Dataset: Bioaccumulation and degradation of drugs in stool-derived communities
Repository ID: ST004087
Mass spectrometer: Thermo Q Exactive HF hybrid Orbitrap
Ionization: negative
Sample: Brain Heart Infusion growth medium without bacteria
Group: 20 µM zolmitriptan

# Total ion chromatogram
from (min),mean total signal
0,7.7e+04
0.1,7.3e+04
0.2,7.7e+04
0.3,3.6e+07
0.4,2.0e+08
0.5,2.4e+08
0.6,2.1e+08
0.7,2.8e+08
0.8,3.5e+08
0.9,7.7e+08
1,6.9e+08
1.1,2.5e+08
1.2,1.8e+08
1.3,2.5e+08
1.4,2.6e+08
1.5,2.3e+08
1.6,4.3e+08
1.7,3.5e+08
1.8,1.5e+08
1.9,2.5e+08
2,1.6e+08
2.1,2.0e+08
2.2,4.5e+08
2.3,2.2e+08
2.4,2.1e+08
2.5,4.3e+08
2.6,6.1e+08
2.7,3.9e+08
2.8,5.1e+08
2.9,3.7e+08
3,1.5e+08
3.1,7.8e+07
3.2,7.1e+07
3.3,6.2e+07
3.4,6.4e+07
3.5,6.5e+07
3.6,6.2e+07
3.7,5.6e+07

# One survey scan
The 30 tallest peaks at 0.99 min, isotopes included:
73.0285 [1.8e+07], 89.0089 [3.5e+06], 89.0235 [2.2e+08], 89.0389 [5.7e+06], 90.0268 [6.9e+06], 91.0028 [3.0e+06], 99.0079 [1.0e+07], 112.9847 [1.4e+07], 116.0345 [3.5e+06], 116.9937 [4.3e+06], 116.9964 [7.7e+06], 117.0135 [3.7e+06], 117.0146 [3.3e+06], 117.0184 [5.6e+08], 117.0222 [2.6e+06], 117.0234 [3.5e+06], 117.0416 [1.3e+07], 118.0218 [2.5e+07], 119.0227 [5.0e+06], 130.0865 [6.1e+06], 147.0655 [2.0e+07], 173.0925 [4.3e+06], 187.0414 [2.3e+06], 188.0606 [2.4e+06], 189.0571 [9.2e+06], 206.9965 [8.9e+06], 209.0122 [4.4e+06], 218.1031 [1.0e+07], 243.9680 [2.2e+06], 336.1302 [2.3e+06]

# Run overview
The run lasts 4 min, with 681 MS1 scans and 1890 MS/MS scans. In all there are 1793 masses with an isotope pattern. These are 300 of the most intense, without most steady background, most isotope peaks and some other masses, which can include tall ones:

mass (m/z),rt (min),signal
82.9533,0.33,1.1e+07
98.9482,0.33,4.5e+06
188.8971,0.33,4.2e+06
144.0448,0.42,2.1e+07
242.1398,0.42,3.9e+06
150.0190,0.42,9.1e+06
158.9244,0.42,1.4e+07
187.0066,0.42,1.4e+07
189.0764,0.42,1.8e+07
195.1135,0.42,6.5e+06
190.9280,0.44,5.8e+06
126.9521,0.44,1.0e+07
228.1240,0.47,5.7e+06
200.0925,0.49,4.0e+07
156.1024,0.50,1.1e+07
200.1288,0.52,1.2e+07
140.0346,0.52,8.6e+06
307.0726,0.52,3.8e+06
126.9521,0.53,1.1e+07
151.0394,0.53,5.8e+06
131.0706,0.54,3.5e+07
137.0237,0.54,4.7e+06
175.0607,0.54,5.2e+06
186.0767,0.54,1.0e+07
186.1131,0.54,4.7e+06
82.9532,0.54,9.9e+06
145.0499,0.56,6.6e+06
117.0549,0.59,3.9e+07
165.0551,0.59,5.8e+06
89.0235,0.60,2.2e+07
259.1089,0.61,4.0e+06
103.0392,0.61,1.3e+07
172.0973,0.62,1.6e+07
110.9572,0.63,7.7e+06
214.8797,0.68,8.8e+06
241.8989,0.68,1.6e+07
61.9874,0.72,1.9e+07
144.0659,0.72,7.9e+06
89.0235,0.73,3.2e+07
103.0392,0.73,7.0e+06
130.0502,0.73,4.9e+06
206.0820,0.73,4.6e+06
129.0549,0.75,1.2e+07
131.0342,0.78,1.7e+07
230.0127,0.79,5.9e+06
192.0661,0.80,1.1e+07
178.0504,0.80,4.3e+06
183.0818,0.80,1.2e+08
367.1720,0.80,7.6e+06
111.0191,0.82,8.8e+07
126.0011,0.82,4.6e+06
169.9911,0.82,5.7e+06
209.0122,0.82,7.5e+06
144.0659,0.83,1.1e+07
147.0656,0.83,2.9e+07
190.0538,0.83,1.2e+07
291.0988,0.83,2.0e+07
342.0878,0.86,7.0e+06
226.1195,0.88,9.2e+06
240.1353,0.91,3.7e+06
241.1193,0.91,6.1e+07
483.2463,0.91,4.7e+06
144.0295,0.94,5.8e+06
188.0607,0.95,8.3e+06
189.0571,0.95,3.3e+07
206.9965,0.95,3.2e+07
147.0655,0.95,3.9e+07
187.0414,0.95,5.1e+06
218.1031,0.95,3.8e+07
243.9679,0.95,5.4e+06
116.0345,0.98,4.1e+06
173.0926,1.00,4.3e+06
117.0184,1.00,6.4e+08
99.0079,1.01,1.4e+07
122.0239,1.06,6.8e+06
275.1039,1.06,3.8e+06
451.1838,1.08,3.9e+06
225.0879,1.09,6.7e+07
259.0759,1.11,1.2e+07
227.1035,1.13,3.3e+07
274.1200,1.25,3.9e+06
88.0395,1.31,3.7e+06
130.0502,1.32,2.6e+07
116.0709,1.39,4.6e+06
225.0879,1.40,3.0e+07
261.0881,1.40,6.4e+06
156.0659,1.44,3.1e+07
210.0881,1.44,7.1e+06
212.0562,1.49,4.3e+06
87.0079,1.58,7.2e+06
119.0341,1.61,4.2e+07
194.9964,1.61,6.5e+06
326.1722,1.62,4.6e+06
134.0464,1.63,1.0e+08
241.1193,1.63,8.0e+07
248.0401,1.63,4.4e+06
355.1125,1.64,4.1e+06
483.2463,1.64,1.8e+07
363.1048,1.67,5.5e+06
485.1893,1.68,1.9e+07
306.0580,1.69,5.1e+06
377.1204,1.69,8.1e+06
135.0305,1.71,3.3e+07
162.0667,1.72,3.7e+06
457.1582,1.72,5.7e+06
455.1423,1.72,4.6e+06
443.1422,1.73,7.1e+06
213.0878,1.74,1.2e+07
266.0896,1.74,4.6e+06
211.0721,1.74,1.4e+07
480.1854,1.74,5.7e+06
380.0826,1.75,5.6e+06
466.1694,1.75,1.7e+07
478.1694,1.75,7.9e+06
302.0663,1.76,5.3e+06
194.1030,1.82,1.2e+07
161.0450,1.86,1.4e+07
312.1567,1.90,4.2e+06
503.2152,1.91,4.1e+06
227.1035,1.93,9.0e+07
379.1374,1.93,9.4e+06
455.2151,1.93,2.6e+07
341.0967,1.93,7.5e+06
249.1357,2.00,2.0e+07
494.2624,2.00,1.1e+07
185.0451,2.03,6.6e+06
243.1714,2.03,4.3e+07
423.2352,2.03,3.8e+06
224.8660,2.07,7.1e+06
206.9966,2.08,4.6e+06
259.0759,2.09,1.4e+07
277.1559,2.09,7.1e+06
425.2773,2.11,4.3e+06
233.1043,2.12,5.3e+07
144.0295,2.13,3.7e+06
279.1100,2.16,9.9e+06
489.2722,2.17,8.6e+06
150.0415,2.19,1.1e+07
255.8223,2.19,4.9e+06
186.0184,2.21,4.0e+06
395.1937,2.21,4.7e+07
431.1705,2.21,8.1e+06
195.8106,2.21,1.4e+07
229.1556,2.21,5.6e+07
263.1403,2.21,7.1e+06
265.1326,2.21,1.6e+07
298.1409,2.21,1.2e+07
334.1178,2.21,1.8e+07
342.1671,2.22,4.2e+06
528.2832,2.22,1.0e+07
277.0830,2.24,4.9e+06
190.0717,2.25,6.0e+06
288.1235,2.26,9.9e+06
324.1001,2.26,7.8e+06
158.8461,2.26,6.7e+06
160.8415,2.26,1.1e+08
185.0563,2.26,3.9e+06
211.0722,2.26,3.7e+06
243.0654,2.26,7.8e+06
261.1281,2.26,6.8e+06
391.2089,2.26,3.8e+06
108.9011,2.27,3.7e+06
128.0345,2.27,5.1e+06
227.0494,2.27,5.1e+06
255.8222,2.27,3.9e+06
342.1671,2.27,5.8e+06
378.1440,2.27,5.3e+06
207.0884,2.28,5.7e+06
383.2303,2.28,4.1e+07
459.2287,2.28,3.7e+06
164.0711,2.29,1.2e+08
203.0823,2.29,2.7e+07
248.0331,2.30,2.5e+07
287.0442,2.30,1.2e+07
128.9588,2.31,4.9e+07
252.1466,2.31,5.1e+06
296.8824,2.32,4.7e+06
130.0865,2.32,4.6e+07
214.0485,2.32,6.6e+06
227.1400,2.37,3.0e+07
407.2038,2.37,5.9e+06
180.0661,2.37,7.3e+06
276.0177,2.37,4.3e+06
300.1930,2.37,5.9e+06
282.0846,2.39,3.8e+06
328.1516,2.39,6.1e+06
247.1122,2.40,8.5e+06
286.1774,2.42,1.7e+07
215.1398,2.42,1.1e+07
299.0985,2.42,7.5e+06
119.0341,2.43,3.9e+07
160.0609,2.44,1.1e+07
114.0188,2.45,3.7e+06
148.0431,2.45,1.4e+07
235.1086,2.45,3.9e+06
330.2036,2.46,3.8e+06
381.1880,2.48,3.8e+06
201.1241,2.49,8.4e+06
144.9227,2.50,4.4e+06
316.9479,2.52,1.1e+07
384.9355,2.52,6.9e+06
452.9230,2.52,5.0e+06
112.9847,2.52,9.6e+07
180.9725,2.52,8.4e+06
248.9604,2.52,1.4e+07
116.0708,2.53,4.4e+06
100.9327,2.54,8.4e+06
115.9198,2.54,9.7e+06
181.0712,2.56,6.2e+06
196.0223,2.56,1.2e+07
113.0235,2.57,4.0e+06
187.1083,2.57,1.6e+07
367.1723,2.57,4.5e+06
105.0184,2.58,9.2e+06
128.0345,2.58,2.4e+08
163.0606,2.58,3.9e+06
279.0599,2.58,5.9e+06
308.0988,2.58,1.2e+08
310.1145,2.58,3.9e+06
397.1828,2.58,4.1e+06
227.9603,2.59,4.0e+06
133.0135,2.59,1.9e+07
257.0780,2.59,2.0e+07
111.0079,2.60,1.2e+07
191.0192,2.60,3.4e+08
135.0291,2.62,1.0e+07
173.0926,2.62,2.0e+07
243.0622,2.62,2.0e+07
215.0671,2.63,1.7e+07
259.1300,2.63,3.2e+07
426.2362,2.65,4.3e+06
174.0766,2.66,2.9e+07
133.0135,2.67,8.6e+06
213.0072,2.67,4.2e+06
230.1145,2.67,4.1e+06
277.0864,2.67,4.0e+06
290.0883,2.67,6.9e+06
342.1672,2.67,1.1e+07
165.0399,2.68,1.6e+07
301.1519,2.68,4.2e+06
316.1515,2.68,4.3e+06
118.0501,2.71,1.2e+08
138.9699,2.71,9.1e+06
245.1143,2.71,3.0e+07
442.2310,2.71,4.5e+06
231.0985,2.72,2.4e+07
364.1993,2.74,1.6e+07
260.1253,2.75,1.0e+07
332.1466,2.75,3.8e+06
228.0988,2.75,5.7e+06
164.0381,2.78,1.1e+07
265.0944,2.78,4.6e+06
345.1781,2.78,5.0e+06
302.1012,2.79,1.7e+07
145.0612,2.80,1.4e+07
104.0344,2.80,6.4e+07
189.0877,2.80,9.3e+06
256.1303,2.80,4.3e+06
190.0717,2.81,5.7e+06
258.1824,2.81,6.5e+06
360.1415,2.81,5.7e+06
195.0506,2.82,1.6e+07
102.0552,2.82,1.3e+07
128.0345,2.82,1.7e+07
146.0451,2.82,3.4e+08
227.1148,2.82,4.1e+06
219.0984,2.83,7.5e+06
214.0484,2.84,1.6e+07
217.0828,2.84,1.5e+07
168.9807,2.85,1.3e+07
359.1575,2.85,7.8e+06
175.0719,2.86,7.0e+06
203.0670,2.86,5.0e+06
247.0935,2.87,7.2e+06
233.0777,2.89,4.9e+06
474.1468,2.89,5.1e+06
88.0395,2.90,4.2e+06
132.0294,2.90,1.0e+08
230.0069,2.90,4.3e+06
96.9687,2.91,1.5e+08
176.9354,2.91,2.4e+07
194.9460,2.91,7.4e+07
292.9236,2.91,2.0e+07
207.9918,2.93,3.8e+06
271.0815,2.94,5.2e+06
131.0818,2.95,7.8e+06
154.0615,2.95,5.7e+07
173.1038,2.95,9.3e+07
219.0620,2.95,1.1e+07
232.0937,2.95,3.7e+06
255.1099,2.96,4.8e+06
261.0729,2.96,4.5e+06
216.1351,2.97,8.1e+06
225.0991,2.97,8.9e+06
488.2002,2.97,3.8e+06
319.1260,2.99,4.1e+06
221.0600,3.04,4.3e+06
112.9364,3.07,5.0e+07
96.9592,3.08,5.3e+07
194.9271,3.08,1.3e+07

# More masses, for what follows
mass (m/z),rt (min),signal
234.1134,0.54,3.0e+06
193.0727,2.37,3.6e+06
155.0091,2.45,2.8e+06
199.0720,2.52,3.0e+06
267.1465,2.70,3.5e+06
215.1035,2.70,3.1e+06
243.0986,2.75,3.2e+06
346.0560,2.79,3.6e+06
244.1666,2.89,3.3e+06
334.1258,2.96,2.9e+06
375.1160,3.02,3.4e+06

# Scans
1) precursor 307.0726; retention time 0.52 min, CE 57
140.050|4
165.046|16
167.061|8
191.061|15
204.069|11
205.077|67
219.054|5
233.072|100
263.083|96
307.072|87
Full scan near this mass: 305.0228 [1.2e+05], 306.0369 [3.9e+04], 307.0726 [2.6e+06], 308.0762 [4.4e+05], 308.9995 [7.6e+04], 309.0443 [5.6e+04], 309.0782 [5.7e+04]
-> Likely Flazin, O=C(O)c1cc2c([nH]c3ccccc32)c(-c2ccc(CO)o2)n1 (C17H12N2O4, [M-H]-). (p = 0.75).
Assigned peaks: m/z 307.072 C17H11N2O4- precursor; m/z 263.083 C16H11N2O2-; m/z 233.072 C15H9N2O-; m/z 205.077 C14H9N2-; m/z 191.061 C13H7N2-; m/z 167.061 C11H7N2-
Ranked candidates for C17H12N2O4 [M-H]-: Flazin, O=C(O)c1cc2c([nH]c3ccccc32)c(-c2ccc(CO)o2)n1: 0.75; not listed: 0.25

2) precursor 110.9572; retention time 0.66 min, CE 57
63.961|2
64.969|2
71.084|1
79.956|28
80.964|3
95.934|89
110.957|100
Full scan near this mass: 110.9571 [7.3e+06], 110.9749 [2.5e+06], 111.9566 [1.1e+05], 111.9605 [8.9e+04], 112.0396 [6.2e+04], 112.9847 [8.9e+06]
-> Tentatively (sulfanylsulfonyl)methane, CS(=O)(=O)S (CH4O2S2, [M-H]-). (p = 0.53). Likely class: Sulfonyls.
Ranked candidates for CH4O2S2 [M-H]-: (sulfanylsulfonyl)methane, CS(=O)(=O)S: 0.53; sulfinosulfanylmethane, CSS(=O)O: 0.14; not listed: 0.33

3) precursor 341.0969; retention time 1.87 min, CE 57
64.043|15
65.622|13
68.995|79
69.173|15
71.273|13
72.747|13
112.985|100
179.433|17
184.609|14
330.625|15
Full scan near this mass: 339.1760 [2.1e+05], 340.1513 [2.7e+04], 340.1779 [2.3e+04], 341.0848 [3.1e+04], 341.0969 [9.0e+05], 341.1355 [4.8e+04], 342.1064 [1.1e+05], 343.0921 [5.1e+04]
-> Tentatively Pyroglutamylvaline, CC(C)C(NC(=O)C1CCC(=O)N1)C(=O)O or a related isomer (C10H16N2O4, [M+CF3COO]-). (p = 0.57). Likely class: Carboxylic acids and derivatives. This ion alone may not settle the call.
Assigned peaks: m/z 112.985 C2F3O2-; m/z 68.995 CF3-

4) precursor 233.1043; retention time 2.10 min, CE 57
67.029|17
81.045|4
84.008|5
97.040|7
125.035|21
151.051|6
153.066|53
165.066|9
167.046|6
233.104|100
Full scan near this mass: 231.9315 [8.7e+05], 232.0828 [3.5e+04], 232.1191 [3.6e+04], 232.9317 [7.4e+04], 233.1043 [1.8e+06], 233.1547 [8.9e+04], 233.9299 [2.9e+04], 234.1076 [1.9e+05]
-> [M-H]-, C11H14N4O2, O=C1NC(Cc2cnc[nH]2)C(=O)N2CCCC12, Cyclo(his-pro) [level 2]. Compound class: Carboxylic acids and derivatives.
Assigned peaks: m/z 233.104 C11H13N4O2- precursor; m/z 165.066 C8H9N2O2- (*CC1NC(=O)C2CCCN2C1=O); m/z 153.066 C7H9N2O2- (*C1NC(=O)C2CCCN2C1=O); m/z 151.051 C7H7N2O2- (*C1NC(=O)C2CCCN2C1=O); m/z 125.035 C5H5N2O2-; m/z 97.040 C4H5N2O-; m/z 84.008 C3H2NO2-; m/z 81.045 C4H5N2- (*Cc1cnc[nH]1); m/z 67.029 C3H3N2-

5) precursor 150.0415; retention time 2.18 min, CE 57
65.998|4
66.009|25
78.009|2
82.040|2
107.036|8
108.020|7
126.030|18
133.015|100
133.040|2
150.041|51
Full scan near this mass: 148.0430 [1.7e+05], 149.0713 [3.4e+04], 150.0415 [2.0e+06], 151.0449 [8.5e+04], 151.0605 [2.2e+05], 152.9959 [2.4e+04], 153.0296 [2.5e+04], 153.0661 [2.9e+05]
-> Level 2: guanine | C5H5N5O | [M-H]- | Nc1nc2nc[nH]c2c(=O)[nH]1.
Assigned peaks: m/z 150.041 C5H4N5O- precursor; m/z 108.020 C4H2N3O-; m/z 107.036 C4H3N4-; m/z 82.040 C3H4N3-; m/z 78.009 C3N3-

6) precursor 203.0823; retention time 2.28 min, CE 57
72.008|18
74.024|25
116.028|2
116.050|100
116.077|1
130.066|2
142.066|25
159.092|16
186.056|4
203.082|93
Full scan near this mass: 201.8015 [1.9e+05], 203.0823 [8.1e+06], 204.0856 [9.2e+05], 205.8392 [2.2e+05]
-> Neutral formula C11H12N2O2 ([M-H]-); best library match Tryptophan, SMILES c1[nH]c2ccccc2c1CC(N)C(=O)O. Class: Indoles and derivatives.
Assigned peaks: m/z 203.082 C11H11N2O2- precursor; m/z 186.056 C11H8NO2-; m/z 159.092 C10H11N2-; m/z 142.066 C10H8N-; m/z 130.066 C9H8N- (*Cc1c[nH]c2ccccc12); m/z 116.050 C8H6N- (*c1c[nH]c2ccccc12); m/z 74.024 C2H4NO2- glycinate; m/z 72.008 C2H2NO2-

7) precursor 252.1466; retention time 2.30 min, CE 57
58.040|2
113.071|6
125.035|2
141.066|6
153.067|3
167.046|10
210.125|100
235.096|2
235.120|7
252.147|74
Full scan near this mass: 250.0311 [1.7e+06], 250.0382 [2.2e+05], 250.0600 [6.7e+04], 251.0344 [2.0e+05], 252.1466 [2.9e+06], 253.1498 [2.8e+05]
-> Tentatively Verpacamide A, NC(N)=NCCCC1NC(=O)C2CCCN2C1=O or a related isomer (C11H19N5O2, [M-H]-). (p = 0.62). Likely class: Carboxylic acids and derivatives.
Assigned peaks: m/z 252.147 C11H18N5O2- precursor; m/z 235.120 C11H15N4O2-; m/z 210.125 C10H16N3O2-; m/z 141.066 C6H9N2O2-; m/z 113.071 C5H9N2O-

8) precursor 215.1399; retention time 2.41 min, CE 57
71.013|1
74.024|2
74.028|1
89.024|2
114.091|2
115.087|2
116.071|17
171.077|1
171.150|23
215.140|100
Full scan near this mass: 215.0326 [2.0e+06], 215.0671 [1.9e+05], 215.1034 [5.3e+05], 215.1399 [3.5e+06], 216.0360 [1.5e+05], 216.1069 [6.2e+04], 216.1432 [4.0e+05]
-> Tentatively Valylvaline, CC(C)C(N)C(=O)NC(C(=O)O)C(C)C or a related isomer (C10H20N2O3, [M-H]-). (p = 0.54). Likely class: Carboxylic acids and derivatives.
Assigned peaks: m/z 215.140 C10H19N2O3- precursor; m/z 171.150 C9H19N2O-; m/z 171.077 C7H11N2O3-; m/z 116.071 C5H10NO2-; m/z 115.087 C5H11N2O-; m/z 114.091 C6H12NO-; m/z 89.024 C3H5O3-; m/z 74.024 C2H4NO2-; m/z 71.013 C3H3O2-

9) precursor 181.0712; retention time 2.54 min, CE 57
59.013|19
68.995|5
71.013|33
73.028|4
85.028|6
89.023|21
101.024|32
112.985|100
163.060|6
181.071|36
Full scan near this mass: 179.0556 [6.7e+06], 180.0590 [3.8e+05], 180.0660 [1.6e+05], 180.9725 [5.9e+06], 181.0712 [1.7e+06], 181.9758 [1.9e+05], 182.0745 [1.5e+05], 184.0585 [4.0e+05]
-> Likely Mannitol, OCC(O)C(O)C(O)C(O)CO or a close isomer (C6H14O6, [M-H]-). (p = 0.88) Likely class: Organooxygen compounds. The spectrum may be mixed.
Assigned peaks: m/z 181.071 C6H13O6- precursor; m/z 163.060 C6H11O5-; m/z 101.024 C4H5O3-; m/z 89.023 C3H5O3-; m/z 85.028 C4H5O2-; m/z 71.013 C3H3O2-; m/z 59.013 C2H3O2-

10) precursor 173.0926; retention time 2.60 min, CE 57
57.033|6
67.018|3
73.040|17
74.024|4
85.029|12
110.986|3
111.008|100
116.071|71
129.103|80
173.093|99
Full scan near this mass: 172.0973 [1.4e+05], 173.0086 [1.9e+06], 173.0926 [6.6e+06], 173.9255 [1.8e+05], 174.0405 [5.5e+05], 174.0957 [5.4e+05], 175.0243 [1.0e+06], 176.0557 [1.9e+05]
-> Tentatively Gly-Val, CC(C)C(NC(=O)CN)C(=O)O or a related isomer (C7H14N2O3, [M-H]-). (p = 0.69). Likely class: Carboxylic acids and derivatives.
Assigned peaks: m/z 173.093 C7H13N2O3- precursor; m/z 129.103 C6H13N2O-; m/z 116.071 C5H10NO2-; m/z 85.029 C4H5O2-; m/z 73.040 C2H5N2O-; m/z 57.033 C3H5O-

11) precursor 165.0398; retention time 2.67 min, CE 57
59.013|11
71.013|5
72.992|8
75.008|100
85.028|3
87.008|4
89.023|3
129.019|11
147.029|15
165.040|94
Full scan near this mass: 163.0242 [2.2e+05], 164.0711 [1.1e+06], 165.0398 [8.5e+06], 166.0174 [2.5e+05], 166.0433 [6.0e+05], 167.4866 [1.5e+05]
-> Likely Xylonic acid, O=C(O)C(O)C(O)C(O)CO (C5H10O6, [M-H]-). (p = 0.78).
Assigned peaks: m/z 165.040 C5H9O6- precursor; m/z 147.029 C5H7O5-; m/z 129.019 C5H5O4-; m/z 87.008 C3H3O3-; m/z 75.008 C2H3O3-; m/z 72.992 C2HO3-; m/z 71.013 C3H3O2-; m/z 59.013 C2H3O2- acetate or sugar cross-ring ion
Ranked candidates for C5H10O6 [M-H]-: Xylonic acid, O=C(O)C(O)C(O)C(O)CO: 0.78; not listed: 0.22

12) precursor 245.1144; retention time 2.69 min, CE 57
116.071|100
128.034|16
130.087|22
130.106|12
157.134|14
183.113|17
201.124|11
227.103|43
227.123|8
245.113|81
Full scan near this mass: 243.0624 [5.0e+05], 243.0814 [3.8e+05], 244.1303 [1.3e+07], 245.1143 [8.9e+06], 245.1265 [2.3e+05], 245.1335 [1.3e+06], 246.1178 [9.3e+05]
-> Formula C10H18N2O5, ion [M-H]-. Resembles Val-Glu (CC(C)C(N)C(=O)NC(CCC(=O)O)C(=O)O) but not peak for peak; possibly an isomer.
Assigned peaks: m/z 245.113 C10H17N2O5- precursor; m/z 227.103 C10H15N2O4-; m/z 201.124 C9H17N2O3-; m/z 183.113 C9H15N2O2-; m/z 157.134 C8H17N2O-; m/z 128.034 C5H6NO3-; m/z 116.071 C5H10NO2-

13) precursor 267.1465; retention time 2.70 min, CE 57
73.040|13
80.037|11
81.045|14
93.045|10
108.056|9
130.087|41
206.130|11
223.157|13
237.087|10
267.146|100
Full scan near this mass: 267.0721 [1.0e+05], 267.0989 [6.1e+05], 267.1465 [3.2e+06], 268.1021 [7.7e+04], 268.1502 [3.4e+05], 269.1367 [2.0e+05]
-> Tentatively Histidinyl-Leucine, CC(C)CC(NC(=O)C(N)Cc1c[nH]cn1)C(=O)O or a related isomer (C12H20N4O3, [M-H]-). (p = 0.58).
Assigned peaks: m/z 267.146 C12H19N4O3- precursor; m/z 223.157 C11H19N4O-; m/z 206.130 C11H16N3O-; m/z 130.087 C6H12NO2-; m/z 108.056 C5H6N3-; m/z 93.045 C5H5N2-; m/z 81.045 C4H5N2-; m/z 73.040 C2H5N2O-
Ranked candidates for C12H20N4O3 [M-H]-: Histidinyl-Leucine, CC(C)CC(NC(=O)C(N)Cc1c[nH]cn1)C(=O)O: 0.26; Histidinyl-Isoleucine, CCC(C)C(NC(=O)C(N)Cc1c[nH]cn1)C(=O)O: 0.16; not listed: 0.58

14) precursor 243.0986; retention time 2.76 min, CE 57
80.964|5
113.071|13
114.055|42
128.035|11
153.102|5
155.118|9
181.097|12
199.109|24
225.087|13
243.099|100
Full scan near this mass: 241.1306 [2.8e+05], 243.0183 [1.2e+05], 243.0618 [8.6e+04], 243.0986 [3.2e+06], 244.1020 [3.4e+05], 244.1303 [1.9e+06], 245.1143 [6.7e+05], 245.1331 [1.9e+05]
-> Tentatively Prolylglutamic acid, O=C(O)CCC(NC(=O)C1CCCN1)C(=O)O or a related isomer (C10H16N2O5, [M-H]-). (p = 0.60).
Assigned peaks: m/z 243.099 C10H15N2O5- precursor; m/z 225.087 C10H13N2O4-; m/z 199.109 C9H15N2O3-; m/z 181.097 C9H13N2O2-; m/z 155.118 C8H15N2O-; m/z 153.102 C8H13N2O-; m/z 128.035 C5H6NO3-; m/z 114.055 C5H8NO2-; m/z 113.071 C5H9N2O-

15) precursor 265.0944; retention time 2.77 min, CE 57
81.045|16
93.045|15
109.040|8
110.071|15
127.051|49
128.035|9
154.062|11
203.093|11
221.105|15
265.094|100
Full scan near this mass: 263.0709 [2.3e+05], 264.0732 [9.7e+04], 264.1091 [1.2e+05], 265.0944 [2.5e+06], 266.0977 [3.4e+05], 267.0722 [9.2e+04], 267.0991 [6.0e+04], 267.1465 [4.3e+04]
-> Likely O=C1CCC(C(=O)NC(Cc2cnc[nH]2)C(=O)O)N1 or a close isomer (C11H14N4O4, [M-H]-). (p = 0.71). Likely class: Carboxylic acids and derivatives.
Assigned peaks: m/z 265.094 C11H13N4O4- precursor; m/z 221.105 C10H13N4O2-; m/z 203.093 C10H11N4O-; m/z 154.062 C6H8N3O2-; m/z 128.035 C5H6NO3-; m/z 127.051 C5H7N2O2-; m/z 110.071 C5H8N3-; m/z 109.040 C5H5N2O-; m/z 93.045 C5H5N2-; m/z 81.045 C4H5N2-

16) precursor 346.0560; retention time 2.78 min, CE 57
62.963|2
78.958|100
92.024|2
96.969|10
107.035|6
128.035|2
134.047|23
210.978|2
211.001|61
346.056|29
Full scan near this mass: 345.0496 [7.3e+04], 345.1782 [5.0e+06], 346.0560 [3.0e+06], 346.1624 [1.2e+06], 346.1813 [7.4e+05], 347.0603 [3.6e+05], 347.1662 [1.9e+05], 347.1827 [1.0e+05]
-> Putatively 3'-AMP (C10H14N5O7P, [M-H]-): Nc1ncnc2c1ncn2C1OC(CO)C(OP(=O)(O)O)C1O. Compound class: Nucleosides, nucleotides, and analogues / Ribonucleoside 3'-phosphates.
Assigned peaks: m/z 346.056 C10H13N5O7P- precursor; m/z 96.969 H2O4P- dihydrogen phosphate; m/z 92.024 C4H2N3-; m/z 78.958 O3P- metaphosphate

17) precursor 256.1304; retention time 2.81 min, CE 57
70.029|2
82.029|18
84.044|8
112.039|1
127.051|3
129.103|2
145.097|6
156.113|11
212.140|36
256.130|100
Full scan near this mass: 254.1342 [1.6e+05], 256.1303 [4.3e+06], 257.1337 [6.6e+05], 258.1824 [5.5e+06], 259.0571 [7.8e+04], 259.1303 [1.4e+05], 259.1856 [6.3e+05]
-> Likely PyroGlu-Lys, NCCCCC(NC(=O)C1CCC(=O)N1)C(=O)O or a close isomer (C11H19N3O4, [M-H]-). (p = 0.70).
Assigned peaks: m/z 256.130 C11H18N3O4- precursor; m/z 212.140 C10H18N3O2-; m/z 156.113 C7H14N3O-; m/z 145.097 C6H13N2O2-; m/z 129.103 C6H13N2O-; m/z 127.051 C5H7N2O2-; m/z 84.044 C4H6NO-; m/z 82.029 C4H4NO-; m/z 70.029 C3H4NO-

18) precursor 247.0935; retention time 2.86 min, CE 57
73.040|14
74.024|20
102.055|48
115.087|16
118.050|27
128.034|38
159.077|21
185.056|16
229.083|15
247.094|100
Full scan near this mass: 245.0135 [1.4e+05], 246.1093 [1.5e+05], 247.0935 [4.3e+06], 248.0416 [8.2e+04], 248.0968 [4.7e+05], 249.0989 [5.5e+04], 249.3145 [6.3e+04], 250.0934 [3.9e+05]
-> Tentatively Thr-Glu, CC(O)C(N)C(=O)NC(CCC(=O)O)C(=O)O or a related isomer (C9H16N2O6, [M-H]-). (p = 0.66). Likely class: Carboxylic acids and derivatives.
Assigned peaks: m/z 247.094 C9H15N2O6- precursor; m/z 229.083 C9H13N2O5-; m/z 185.056 C7H9N2O4-; m/z 159.077 C6H11N2O3-; m/z 128.034 C5H6NO3-; m/z 118.050 C4H8NO3-; m/z 115.087 C5H11N2O-; m/z 102.055 C4H8NO2-; m/z 74.024 C2H4NO2-; m/z 73.040 C2H5N2O-

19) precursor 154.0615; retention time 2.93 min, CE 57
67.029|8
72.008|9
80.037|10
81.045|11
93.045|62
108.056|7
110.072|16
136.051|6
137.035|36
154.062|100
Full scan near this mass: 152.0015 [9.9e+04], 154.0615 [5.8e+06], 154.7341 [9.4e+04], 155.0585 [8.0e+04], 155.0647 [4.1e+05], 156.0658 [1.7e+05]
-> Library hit: histidine; C6H9N3O2; [M-H]-; NC(Cc1cnc[nH]1)C(=O)O.
Assigned peaks: m/z 154.062 C6H8N3O2- precursor; m/z 137.035 C6H5N2O2-; m/z 136.051 C6H6N3O-; m/z 110.072 C5H8N3-; m/z 108.056 C5H6N3-; m/z 93.045 C5H5N2-; m/z 81.045 C4H5N2- (*Cc1cnc[nH]1); m/z 72.008 C2H2NO2-; m/z 67.029 C3H3N2-

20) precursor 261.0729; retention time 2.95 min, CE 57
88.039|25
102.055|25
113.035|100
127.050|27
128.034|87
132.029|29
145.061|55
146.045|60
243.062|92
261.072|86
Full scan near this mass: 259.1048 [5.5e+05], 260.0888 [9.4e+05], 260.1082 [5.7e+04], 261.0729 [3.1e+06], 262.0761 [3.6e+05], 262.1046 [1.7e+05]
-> Formula C9H14N2O7, ion [M-H]-. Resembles Asp-Glu (OC(=O)CC(N)C(=O)NC(CCC(=O)O)C(=O)O) but not peak for peak; possibly an isomer. Belongs to Organic acids and derivatives > Carboxylic acids and derivatives.
Assigned peaks: m/z 261.072 C9H13N2O7- precursor; m/z 243.062 C9H11N2O6-; m/z 146.045 C5H8NO4-; m/z 128.034 C5H6NO3-; m/z 113.035 C4H5N2O2-; m/z 102.055 C4H8NO2-

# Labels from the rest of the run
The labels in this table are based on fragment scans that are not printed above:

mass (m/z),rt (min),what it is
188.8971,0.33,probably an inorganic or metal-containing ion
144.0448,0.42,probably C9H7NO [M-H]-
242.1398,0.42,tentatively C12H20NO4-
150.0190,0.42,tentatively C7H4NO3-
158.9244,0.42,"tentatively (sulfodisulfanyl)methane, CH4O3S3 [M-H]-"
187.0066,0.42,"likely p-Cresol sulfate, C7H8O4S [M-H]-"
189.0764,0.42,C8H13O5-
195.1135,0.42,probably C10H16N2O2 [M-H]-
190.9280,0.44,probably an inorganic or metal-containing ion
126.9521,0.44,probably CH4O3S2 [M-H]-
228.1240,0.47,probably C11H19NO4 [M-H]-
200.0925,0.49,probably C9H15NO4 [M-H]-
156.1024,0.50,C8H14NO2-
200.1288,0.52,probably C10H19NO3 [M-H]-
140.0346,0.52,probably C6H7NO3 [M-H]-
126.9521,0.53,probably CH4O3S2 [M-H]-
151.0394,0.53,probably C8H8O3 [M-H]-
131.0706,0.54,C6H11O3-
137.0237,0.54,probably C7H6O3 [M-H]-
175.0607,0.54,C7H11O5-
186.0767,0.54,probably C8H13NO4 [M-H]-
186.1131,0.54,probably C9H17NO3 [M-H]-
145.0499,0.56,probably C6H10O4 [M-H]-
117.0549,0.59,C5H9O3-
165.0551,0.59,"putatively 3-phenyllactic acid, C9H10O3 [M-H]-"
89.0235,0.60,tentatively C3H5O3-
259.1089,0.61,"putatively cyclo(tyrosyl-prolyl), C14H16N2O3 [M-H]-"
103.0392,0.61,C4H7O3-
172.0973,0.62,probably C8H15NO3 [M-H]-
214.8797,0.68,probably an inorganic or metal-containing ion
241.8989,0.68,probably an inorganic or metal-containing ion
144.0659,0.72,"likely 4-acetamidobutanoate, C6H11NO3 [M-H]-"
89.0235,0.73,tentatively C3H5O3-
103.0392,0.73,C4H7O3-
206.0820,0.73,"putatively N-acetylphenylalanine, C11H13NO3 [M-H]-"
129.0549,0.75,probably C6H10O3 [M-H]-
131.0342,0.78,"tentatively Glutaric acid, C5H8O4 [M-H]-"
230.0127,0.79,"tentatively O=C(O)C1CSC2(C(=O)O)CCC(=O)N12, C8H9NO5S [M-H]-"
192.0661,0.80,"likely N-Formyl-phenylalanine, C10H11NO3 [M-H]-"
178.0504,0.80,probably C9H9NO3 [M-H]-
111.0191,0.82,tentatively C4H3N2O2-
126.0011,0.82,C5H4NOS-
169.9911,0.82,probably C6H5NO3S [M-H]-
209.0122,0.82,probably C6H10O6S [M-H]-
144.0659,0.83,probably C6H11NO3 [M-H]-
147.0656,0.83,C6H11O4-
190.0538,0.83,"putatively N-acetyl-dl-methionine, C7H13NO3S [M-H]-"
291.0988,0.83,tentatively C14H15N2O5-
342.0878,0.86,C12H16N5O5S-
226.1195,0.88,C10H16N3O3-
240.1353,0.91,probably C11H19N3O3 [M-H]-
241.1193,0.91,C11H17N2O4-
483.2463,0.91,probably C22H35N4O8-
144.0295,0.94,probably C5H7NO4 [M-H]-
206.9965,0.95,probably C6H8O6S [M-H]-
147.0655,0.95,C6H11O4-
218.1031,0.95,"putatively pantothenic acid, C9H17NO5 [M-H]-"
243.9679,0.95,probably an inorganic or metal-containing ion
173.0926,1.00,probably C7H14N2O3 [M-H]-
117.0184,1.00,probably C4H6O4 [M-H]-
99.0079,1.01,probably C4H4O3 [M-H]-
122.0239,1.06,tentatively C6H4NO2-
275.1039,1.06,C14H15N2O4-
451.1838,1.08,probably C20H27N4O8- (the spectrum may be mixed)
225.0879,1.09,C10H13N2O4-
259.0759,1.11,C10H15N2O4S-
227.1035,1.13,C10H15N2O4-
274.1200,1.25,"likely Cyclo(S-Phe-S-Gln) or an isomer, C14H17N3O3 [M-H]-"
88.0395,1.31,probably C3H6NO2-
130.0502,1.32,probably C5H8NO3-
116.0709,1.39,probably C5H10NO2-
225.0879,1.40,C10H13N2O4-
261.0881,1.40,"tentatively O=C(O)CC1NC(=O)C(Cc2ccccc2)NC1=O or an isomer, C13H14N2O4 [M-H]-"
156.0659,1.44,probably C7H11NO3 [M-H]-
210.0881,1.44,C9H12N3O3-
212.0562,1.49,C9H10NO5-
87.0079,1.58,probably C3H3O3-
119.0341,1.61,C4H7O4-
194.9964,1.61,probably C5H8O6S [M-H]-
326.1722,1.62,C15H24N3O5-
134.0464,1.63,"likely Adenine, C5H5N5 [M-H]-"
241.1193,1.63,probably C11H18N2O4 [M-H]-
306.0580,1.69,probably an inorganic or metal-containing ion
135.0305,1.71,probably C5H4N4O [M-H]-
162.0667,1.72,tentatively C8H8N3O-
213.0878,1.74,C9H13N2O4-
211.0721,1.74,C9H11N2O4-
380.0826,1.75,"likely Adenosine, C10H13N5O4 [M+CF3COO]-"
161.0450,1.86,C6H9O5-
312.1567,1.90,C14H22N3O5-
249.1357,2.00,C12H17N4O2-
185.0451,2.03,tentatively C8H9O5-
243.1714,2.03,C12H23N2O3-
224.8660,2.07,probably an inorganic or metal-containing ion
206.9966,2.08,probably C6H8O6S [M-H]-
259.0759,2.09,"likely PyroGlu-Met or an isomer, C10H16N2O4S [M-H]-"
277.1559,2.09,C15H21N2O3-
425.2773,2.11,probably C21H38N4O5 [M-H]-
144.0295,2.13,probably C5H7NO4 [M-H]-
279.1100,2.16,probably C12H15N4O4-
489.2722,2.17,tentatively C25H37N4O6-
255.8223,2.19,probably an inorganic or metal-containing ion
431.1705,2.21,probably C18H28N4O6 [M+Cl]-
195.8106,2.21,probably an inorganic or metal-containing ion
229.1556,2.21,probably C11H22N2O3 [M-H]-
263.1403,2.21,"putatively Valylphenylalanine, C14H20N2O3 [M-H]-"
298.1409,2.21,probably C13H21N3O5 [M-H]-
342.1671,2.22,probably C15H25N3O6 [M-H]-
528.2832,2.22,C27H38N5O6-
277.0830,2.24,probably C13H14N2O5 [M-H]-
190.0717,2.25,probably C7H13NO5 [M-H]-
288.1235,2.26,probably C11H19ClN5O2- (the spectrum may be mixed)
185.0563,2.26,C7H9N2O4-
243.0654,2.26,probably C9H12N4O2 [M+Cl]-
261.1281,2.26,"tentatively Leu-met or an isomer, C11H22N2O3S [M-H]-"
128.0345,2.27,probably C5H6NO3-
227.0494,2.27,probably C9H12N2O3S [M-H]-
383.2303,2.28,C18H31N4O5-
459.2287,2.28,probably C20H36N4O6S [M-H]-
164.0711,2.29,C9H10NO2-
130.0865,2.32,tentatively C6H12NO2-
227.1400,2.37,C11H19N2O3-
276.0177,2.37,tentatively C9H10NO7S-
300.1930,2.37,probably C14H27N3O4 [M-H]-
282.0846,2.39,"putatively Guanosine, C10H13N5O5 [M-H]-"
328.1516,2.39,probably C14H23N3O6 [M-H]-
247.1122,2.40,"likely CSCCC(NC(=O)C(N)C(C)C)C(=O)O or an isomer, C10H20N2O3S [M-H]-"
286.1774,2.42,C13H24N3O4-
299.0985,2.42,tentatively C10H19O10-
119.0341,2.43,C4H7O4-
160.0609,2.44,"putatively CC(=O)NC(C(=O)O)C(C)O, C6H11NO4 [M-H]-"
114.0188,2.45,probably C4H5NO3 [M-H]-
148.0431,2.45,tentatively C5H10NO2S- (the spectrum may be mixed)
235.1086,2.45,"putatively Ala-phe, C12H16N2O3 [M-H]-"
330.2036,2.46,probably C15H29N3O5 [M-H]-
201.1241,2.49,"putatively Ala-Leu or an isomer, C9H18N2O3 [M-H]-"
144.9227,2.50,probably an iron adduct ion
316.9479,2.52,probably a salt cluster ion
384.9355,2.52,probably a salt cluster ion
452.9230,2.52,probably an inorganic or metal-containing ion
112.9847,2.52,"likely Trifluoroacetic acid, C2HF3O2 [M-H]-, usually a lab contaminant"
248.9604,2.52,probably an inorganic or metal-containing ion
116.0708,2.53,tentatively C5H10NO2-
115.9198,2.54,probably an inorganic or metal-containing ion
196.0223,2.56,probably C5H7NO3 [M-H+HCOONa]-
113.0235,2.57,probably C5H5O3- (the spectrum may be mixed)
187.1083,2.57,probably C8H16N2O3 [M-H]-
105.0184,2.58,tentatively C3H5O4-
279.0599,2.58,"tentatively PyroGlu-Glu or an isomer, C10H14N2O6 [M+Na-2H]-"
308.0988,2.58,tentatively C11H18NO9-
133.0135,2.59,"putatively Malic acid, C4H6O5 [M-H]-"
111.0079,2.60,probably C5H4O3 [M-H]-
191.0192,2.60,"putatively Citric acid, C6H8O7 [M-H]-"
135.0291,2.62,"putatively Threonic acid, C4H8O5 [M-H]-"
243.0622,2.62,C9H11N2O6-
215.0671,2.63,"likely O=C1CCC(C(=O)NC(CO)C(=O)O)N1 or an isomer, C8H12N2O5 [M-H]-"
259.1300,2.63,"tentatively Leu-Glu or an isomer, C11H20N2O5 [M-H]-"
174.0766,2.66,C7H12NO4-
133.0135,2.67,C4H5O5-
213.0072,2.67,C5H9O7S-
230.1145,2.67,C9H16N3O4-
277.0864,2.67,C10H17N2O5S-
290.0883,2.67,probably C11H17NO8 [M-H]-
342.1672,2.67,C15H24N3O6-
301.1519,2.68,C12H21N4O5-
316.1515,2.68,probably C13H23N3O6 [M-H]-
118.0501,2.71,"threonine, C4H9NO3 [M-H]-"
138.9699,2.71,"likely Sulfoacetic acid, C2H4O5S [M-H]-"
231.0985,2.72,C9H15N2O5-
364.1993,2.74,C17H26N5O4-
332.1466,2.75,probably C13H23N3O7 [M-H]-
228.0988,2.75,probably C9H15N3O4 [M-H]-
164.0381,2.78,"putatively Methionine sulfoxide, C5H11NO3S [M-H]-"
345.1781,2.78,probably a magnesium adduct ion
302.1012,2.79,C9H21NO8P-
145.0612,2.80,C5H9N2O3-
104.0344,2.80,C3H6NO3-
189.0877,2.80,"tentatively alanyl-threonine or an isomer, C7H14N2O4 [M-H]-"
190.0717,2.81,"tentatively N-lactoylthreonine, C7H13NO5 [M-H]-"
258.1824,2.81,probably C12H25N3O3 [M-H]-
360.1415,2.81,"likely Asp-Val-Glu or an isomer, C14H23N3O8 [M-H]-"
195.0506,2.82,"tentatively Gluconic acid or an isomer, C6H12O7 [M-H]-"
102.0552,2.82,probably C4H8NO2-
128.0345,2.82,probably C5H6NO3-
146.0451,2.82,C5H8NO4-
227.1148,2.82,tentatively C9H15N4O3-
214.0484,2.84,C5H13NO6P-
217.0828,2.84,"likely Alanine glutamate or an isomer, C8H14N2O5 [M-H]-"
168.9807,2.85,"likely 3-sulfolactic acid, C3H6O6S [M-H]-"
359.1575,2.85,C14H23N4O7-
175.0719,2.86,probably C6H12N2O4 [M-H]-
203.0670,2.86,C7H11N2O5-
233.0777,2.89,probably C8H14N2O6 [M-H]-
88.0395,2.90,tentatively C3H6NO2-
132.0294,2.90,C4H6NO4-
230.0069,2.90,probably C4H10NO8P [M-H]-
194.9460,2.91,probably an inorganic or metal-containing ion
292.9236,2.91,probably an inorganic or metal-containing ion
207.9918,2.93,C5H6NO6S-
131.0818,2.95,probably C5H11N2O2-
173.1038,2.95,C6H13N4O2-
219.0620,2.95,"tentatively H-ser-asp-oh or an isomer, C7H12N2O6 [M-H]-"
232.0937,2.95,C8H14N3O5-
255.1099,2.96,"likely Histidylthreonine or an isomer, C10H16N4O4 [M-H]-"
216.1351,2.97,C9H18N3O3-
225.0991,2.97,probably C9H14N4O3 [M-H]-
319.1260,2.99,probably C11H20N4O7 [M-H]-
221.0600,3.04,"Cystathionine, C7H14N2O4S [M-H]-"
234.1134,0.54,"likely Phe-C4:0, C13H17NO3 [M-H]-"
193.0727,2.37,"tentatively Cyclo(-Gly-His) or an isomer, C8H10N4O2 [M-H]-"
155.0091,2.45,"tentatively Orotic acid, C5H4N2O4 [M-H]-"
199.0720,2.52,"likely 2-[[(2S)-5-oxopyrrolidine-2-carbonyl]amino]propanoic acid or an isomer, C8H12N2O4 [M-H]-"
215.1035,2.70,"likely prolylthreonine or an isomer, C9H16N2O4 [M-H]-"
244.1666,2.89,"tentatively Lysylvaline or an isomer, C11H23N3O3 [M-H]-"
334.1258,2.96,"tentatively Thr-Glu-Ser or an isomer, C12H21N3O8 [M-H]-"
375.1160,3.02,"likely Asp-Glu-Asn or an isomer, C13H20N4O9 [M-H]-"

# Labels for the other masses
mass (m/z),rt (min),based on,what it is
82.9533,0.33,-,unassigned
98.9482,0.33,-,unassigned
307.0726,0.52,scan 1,"likely Flazin, C17H12N2O4 [M-H]-"
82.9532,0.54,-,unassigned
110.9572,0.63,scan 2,"tentatively (sulfanylsulfonyl)methane, CH4O2S2 [M-H]-"
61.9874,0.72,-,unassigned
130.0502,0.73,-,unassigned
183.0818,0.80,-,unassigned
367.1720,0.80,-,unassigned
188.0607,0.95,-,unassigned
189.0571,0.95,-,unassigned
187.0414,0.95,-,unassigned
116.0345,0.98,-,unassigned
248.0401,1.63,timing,probably [M+CF3COO]- of the molecule that gives 134.0464 (likely Adenine)
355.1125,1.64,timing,probably [M+CF3COO]- of the molecule that gives 241.1193 (C11H18N2O4)
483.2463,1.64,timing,probably [2M-H]- of the molecule that gives 241.1193 (C11H18N2O4)
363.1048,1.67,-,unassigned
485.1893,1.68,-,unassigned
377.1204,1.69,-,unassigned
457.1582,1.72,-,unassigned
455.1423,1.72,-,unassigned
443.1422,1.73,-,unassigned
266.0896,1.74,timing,probably [M-H]- of the molecule that gives 380.0826 (likely Adenosine)
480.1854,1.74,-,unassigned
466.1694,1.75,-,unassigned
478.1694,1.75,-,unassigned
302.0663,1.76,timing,probably [M+Cl]- of the molecule that gives 380.0826 (likely Adenosine)
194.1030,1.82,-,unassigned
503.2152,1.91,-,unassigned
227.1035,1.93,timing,probably [M-H]- of the molecule that gives 341.0967 (tentatively Pyroglutamylvaline or an isomer)
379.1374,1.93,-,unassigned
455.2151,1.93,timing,probably [2M-H]- of the molecule that gives 341.0967 (tentatively Pyroglutamylvaline or an isomer)
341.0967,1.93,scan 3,"tentatively Pyroglutamylvaline or an isomer, C10H16N2O4 [M+CF3COO]-"
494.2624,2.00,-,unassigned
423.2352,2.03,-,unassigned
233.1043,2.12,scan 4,"putatively Cyclo(his-pro), C11H14N4O2 [M-H]-"
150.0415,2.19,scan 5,"putatively guanine, C5H5N5O [M-H]-"
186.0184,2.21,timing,probably [M+Cl]- of the molecule that gives 150.0415 (putatively guanine)
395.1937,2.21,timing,probably [M-H]- of the molecule that gives 431.1705 (C18H28N4O6)
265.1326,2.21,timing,probably [M+Cl]- of the molecule that gives 229.1556 (C11H22N2O3)
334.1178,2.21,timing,probably [M+Cl]- of the molecule that gives 298.1409 (C13H21N3O5)
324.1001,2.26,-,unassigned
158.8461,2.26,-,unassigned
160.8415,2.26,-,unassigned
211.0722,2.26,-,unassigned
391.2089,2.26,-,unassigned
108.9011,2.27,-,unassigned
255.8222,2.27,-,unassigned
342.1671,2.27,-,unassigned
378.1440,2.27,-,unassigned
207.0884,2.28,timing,probably [M-H]- of the molecule that gives 243.0654 (C9H12N4O2)
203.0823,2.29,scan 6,"putatively Tryptophan, C11H12N2O2 [M-H]-"
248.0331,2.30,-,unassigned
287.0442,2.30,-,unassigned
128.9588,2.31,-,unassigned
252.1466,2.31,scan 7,"tentatively Verpacamide A or an isomer, C11H19N5O2 [M-H]-"
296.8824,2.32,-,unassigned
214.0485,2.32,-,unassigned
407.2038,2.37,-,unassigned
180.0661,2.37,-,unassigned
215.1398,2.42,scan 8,"tentatively Valylvaline or an isomer, C10H20N2O3 [M-H]-"
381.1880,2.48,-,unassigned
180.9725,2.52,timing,"probably [M-H+HCOONa]- of the molecule that gives 112.9847 (likely Trifluoroacetic acid), usually a lab contaminant"
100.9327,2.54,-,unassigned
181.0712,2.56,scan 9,"likely Mannitol or an isomer, C6H14O6 [M-H]- (the spectrum may be mixed)"
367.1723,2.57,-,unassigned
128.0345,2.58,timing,probably [M-H]- of the molecule that gives 196.0223 (C5H7NO3)
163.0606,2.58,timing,probably [M-H-H2O]- of the molecule that gives 181.0712 (likely Mannitol or an isomer)
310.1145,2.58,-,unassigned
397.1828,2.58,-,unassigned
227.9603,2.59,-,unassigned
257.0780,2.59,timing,probably [M-H]- of the molecule that gives 279.0599 (tentatively PyroGlu-Glu or an isomer)
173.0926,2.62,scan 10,"tentatively Gly-Val or an isomer, C7H14N2O3 [M-H]-"
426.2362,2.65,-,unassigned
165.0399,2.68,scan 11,"likely Xylonic acid, C5H10O6 [M-H]-"
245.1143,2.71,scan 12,"tentatively Val-Glu or an isomer, C10H18N2O5 [M-H]-"
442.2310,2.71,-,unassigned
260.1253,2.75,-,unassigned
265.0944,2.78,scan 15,"likely O=C1CCC(C(=O)NC(Cc2cnc[nH]2)C(=O)O)N1 or an isomer, C11H14N4O4 [M-H]-"
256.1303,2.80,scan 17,"likely PyroGlu-Lys or an isomer, C11H19N3O4 [M-H]-"
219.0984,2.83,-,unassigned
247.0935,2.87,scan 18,"tentatively Thr-Glu or an isomer, C9H16N2O6 [M-H]-"
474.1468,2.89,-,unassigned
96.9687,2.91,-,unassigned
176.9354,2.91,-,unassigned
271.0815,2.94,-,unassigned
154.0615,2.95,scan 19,"putatively histidine, C6H9N3O2 [M-H]-"
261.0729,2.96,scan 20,"tentatively Asp-Glu or an isomer, C9H14N2O7 [M-H]-"
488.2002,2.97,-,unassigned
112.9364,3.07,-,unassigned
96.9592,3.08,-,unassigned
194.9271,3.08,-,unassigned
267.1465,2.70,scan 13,"tentatively Histidinyl-Leucine or an isomer, C12H20N4O3 [M-H]-"
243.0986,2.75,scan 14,"tentatively Prolylglutamic acid or an isomer, C10H16N2O5 [M-H]-"
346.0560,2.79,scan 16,"putatively 3'-AMP, C10H14N5O7P [M-H]-"

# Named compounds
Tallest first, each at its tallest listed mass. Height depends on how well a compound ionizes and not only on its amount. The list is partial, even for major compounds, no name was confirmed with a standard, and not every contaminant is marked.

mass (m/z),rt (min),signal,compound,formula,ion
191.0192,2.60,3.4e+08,putatively Citric acid,C6H8O7,[M-H]-
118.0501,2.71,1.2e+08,threonine,C4H9NO3,[M-H]-
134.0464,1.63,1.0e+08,likely Adenine,C5H5N5,[M-H]-
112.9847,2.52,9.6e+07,"likely Trifluoroacetic acid, usually a lab contaminant",C2HF3O2,[M-H]-
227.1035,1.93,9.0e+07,tentatively Pyroglutamylvaline or an isomer,C10H16N2O4,probably [M-H]-
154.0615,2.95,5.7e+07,putatively histidine,C6H9N3O2,[M-H]-
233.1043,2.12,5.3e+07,putatively Cyclo(his-pro),C11H14N4O2,[M-H]-
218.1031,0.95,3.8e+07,putatively pantothenic acid,C9H17NO5,[M-H]-
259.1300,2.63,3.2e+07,tentatively Leu-Glu or an isomer,C11H20N2O5,[M-H]-
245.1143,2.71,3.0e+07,tentatively Val-Glu or an isomer,C10H18N2O5,[M-H]-
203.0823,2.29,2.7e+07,putatively Tryptophan,C11H12N2O2,[M-H]-
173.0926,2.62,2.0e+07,tentatively Gly-Val or an isomer,C7H14N2O3,[M-H]-
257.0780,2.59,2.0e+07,tentatively PyroGlu-Glu or an isomer,C10H14N2O6,probably [M-H]-
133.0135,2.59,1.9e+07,putatively Malic acid,C4H6O5,[M-H]-
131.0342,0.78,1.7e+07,tentatively Glutaric acid,C5H8O4,[M-H]-
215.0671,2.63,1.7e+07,likely O=C1CCC(C(=O)NC(CO)C(=O)O)N1 or an isomer,C8H12N2O5,[M-H]-
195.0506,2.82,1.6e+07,tentatively Gluconic acid or an isomer,C6H12O7,[M-H]-
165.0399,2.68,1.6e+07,likely Xylonic acid,C5H10O6,[M-H]-
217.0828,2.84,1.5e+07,likely Alanine glutamate or an isomer,C8H14N2O5,[M-H]-
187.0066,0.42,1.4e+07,likely p-Cresol sulfate,C7H8O4S,[M-H]-
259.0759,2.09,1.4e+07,likely PyroGlu-Met or an isomer,C10H16N2O4S,[M-H]-
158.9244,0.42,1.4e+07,tentatively (sulfodisulfanyl)methane,CH4O3S3,[M-H]-
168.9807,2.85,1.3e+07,likely 3-sulfolactic acid,C3H6O6S,[M-H]-
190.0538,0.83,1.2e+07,putatively N-acetyl-dl-methionine,C7H13NO3S,[M-H]-
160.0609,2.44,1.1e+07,putatively CC(=O)NC(C(=O)O)C(C)O,C6H11NO4,[M-H]-
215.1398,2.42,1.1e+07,tentatively Valylvaline or an isomer,C10H20N2O3,[M-H]-
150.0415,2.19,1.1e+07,putatively guanine,C5H5N5O,[M-H]-
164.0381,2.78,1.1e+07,putatively Methionine sulfoxide,C5H11NO3S,[M-H]-
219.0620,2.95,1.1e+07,tentatively H-ser-asp-oh or an isomer,C7H12N2O6,[M-H]-
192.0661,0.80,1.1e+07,likely N-Formyl-phenylalanine,C10H11NO3,[M-H]-
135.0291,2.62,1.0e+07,putatively Threonic acid,C4H8O5,[M-H]-
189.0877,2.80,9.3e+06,tentatively alanyl-threonine or an isomer,C7H14N2O4,[M-H]-
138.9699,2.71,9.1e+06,likely Sulfoacetic acid,C2H4O5S,[M-H]-
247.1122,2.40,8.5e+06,likely CSCCC(NC(=O)C(N)C(C)C)C(=O)O or an isomer,C10H20N2O3S,[M-H]-
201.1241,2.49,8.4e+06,putatively Ala-Leu or an isomer,C9H18N2O3,[M-H]-
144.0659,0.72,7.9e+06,likely 4-acetamidobutanoate,C6H11NO3,[M-H]-
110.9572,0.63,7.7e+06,tentatively (sulfanylsulfonyl)methane,CH4O2S2,[M-H]-
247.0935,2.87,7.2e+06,tentatively Thr-Glu or an isomer,C9H16N2O6,[M-H]-
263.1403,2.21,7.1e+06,putatively Valylphenylalanine,C14H20N2O3,[M-H]-
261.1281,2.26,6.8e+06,tentatively Leu-met or an isomer,C11H22N2O3S,[M-H]-
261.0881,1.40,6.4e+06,tentatively O=C(O)CC1NC(=O)C(Cc2ccccc2)NC1=O or an isomer,C13H14N2O4,[M-H]-
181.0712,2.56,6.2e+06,likely Mannitol or an isomer (the spectrum may be mixed),C6H14O6,[M-H]-
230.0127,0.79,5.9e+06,tentatively O=C(O)C1CSC2(C(=O)O)CCC(=O)N12,C8H9NO5S,[M-H]-
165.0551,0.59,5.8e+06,putatively 3-phenyllactic acid,C9H10O3,[M-H]-
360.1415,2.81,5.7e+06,likely Asp-Val-Glu or an isomer,C14H23N3O8,[M-H]-
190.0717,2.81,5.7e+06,tentatively N-lactoylthreonine,C7H13NO5,[M-H]-
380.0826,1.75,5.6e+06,likely Adenosine,C10H13N5O4,[M+CF3COO]-
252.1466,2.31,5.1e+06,tentatively Verpacamide A or an isomer,C11H19N5O2,[M-H]-
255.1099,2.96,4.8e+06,likely Histidylthreonine or an isomer,C10H16N4O4,[M-H]-
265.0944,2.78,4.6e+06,likely O=C1CCC(C(=O)NC(Cc2cnc[nH]2)C(=O)O)N1 or an isomer,C11H14N4O4,[M-H]-
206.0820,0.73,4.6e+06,putatively N-acetylphenylalanine,C11H13NO3,[M-H]-
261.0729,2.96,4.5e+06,tentatively Asp-Glu or an isomer,C9H14N2O7,[M-H]-
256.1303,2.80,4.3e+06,likely PyroGlu-Lys or an isomer,C11H19N3O4,[M-H]-
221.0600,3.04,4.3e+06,Cystathionine,C7H14N2O4S,[M-H]-
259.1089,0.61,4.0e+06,putatively cyclo(tyrosyl-prolyl),C14H16N2O3,[M-H]-
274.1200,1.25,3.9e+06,likely Cyclo(S-Phe-S-Gln) or an isomer,C14H17N3O3,[M-H]-
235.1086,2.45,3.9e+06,putatively Ala-phe,C12H16N2O3,[M-H]-
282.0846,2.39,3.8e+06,putatively Guanosine,C10H13N5O5,[M-H]-
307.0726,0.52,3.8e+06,likely Flazin,C17H12N2O4,[M-H]-
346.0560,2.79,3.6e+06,putatively 3'-AMP,C10H14N5O7P,[M-H]-
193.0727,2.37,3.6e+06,tentatively Cyclo(-Gly-His) or an isomer,C8H10N4O2,[M-H]-
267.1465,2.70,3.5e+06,tentatively Histidinyl-Leucine or an isomer,C12H20N4O3,[M-H]-
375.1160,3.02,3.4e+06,likely Asp-Glu-Asn or an isomer,C13H20N4O9,[M-H]-
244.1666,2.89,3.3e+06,tentatively Lysylvaline or an isomer,C11H23N3O3,[M-H]-
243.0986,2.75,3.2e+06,tentatively Prolylglutamic acid or an isomer,C10H16N2O5,[M-H]-
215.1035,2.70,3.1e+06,likely prolylthreonine or an isomer,C9H16N2O4,[M-H]-
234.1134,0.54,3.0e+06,likely Phe-C4:0,C13H17NO3,[M-H]-
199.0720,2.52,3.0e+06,likely 2-[[(2S)-5-oxopyrrolidine-2-carbonyl]amino]propanoic acid or an isomer,C8H12N2O4,[M-H]-
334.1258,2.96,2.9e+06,tentatively Thr-Glu-Ser or an isomer,C12H21N3O8,[M-H]-
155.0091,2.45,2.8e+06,tentatively Orotic acid,C5H4N2O4,[M-H]-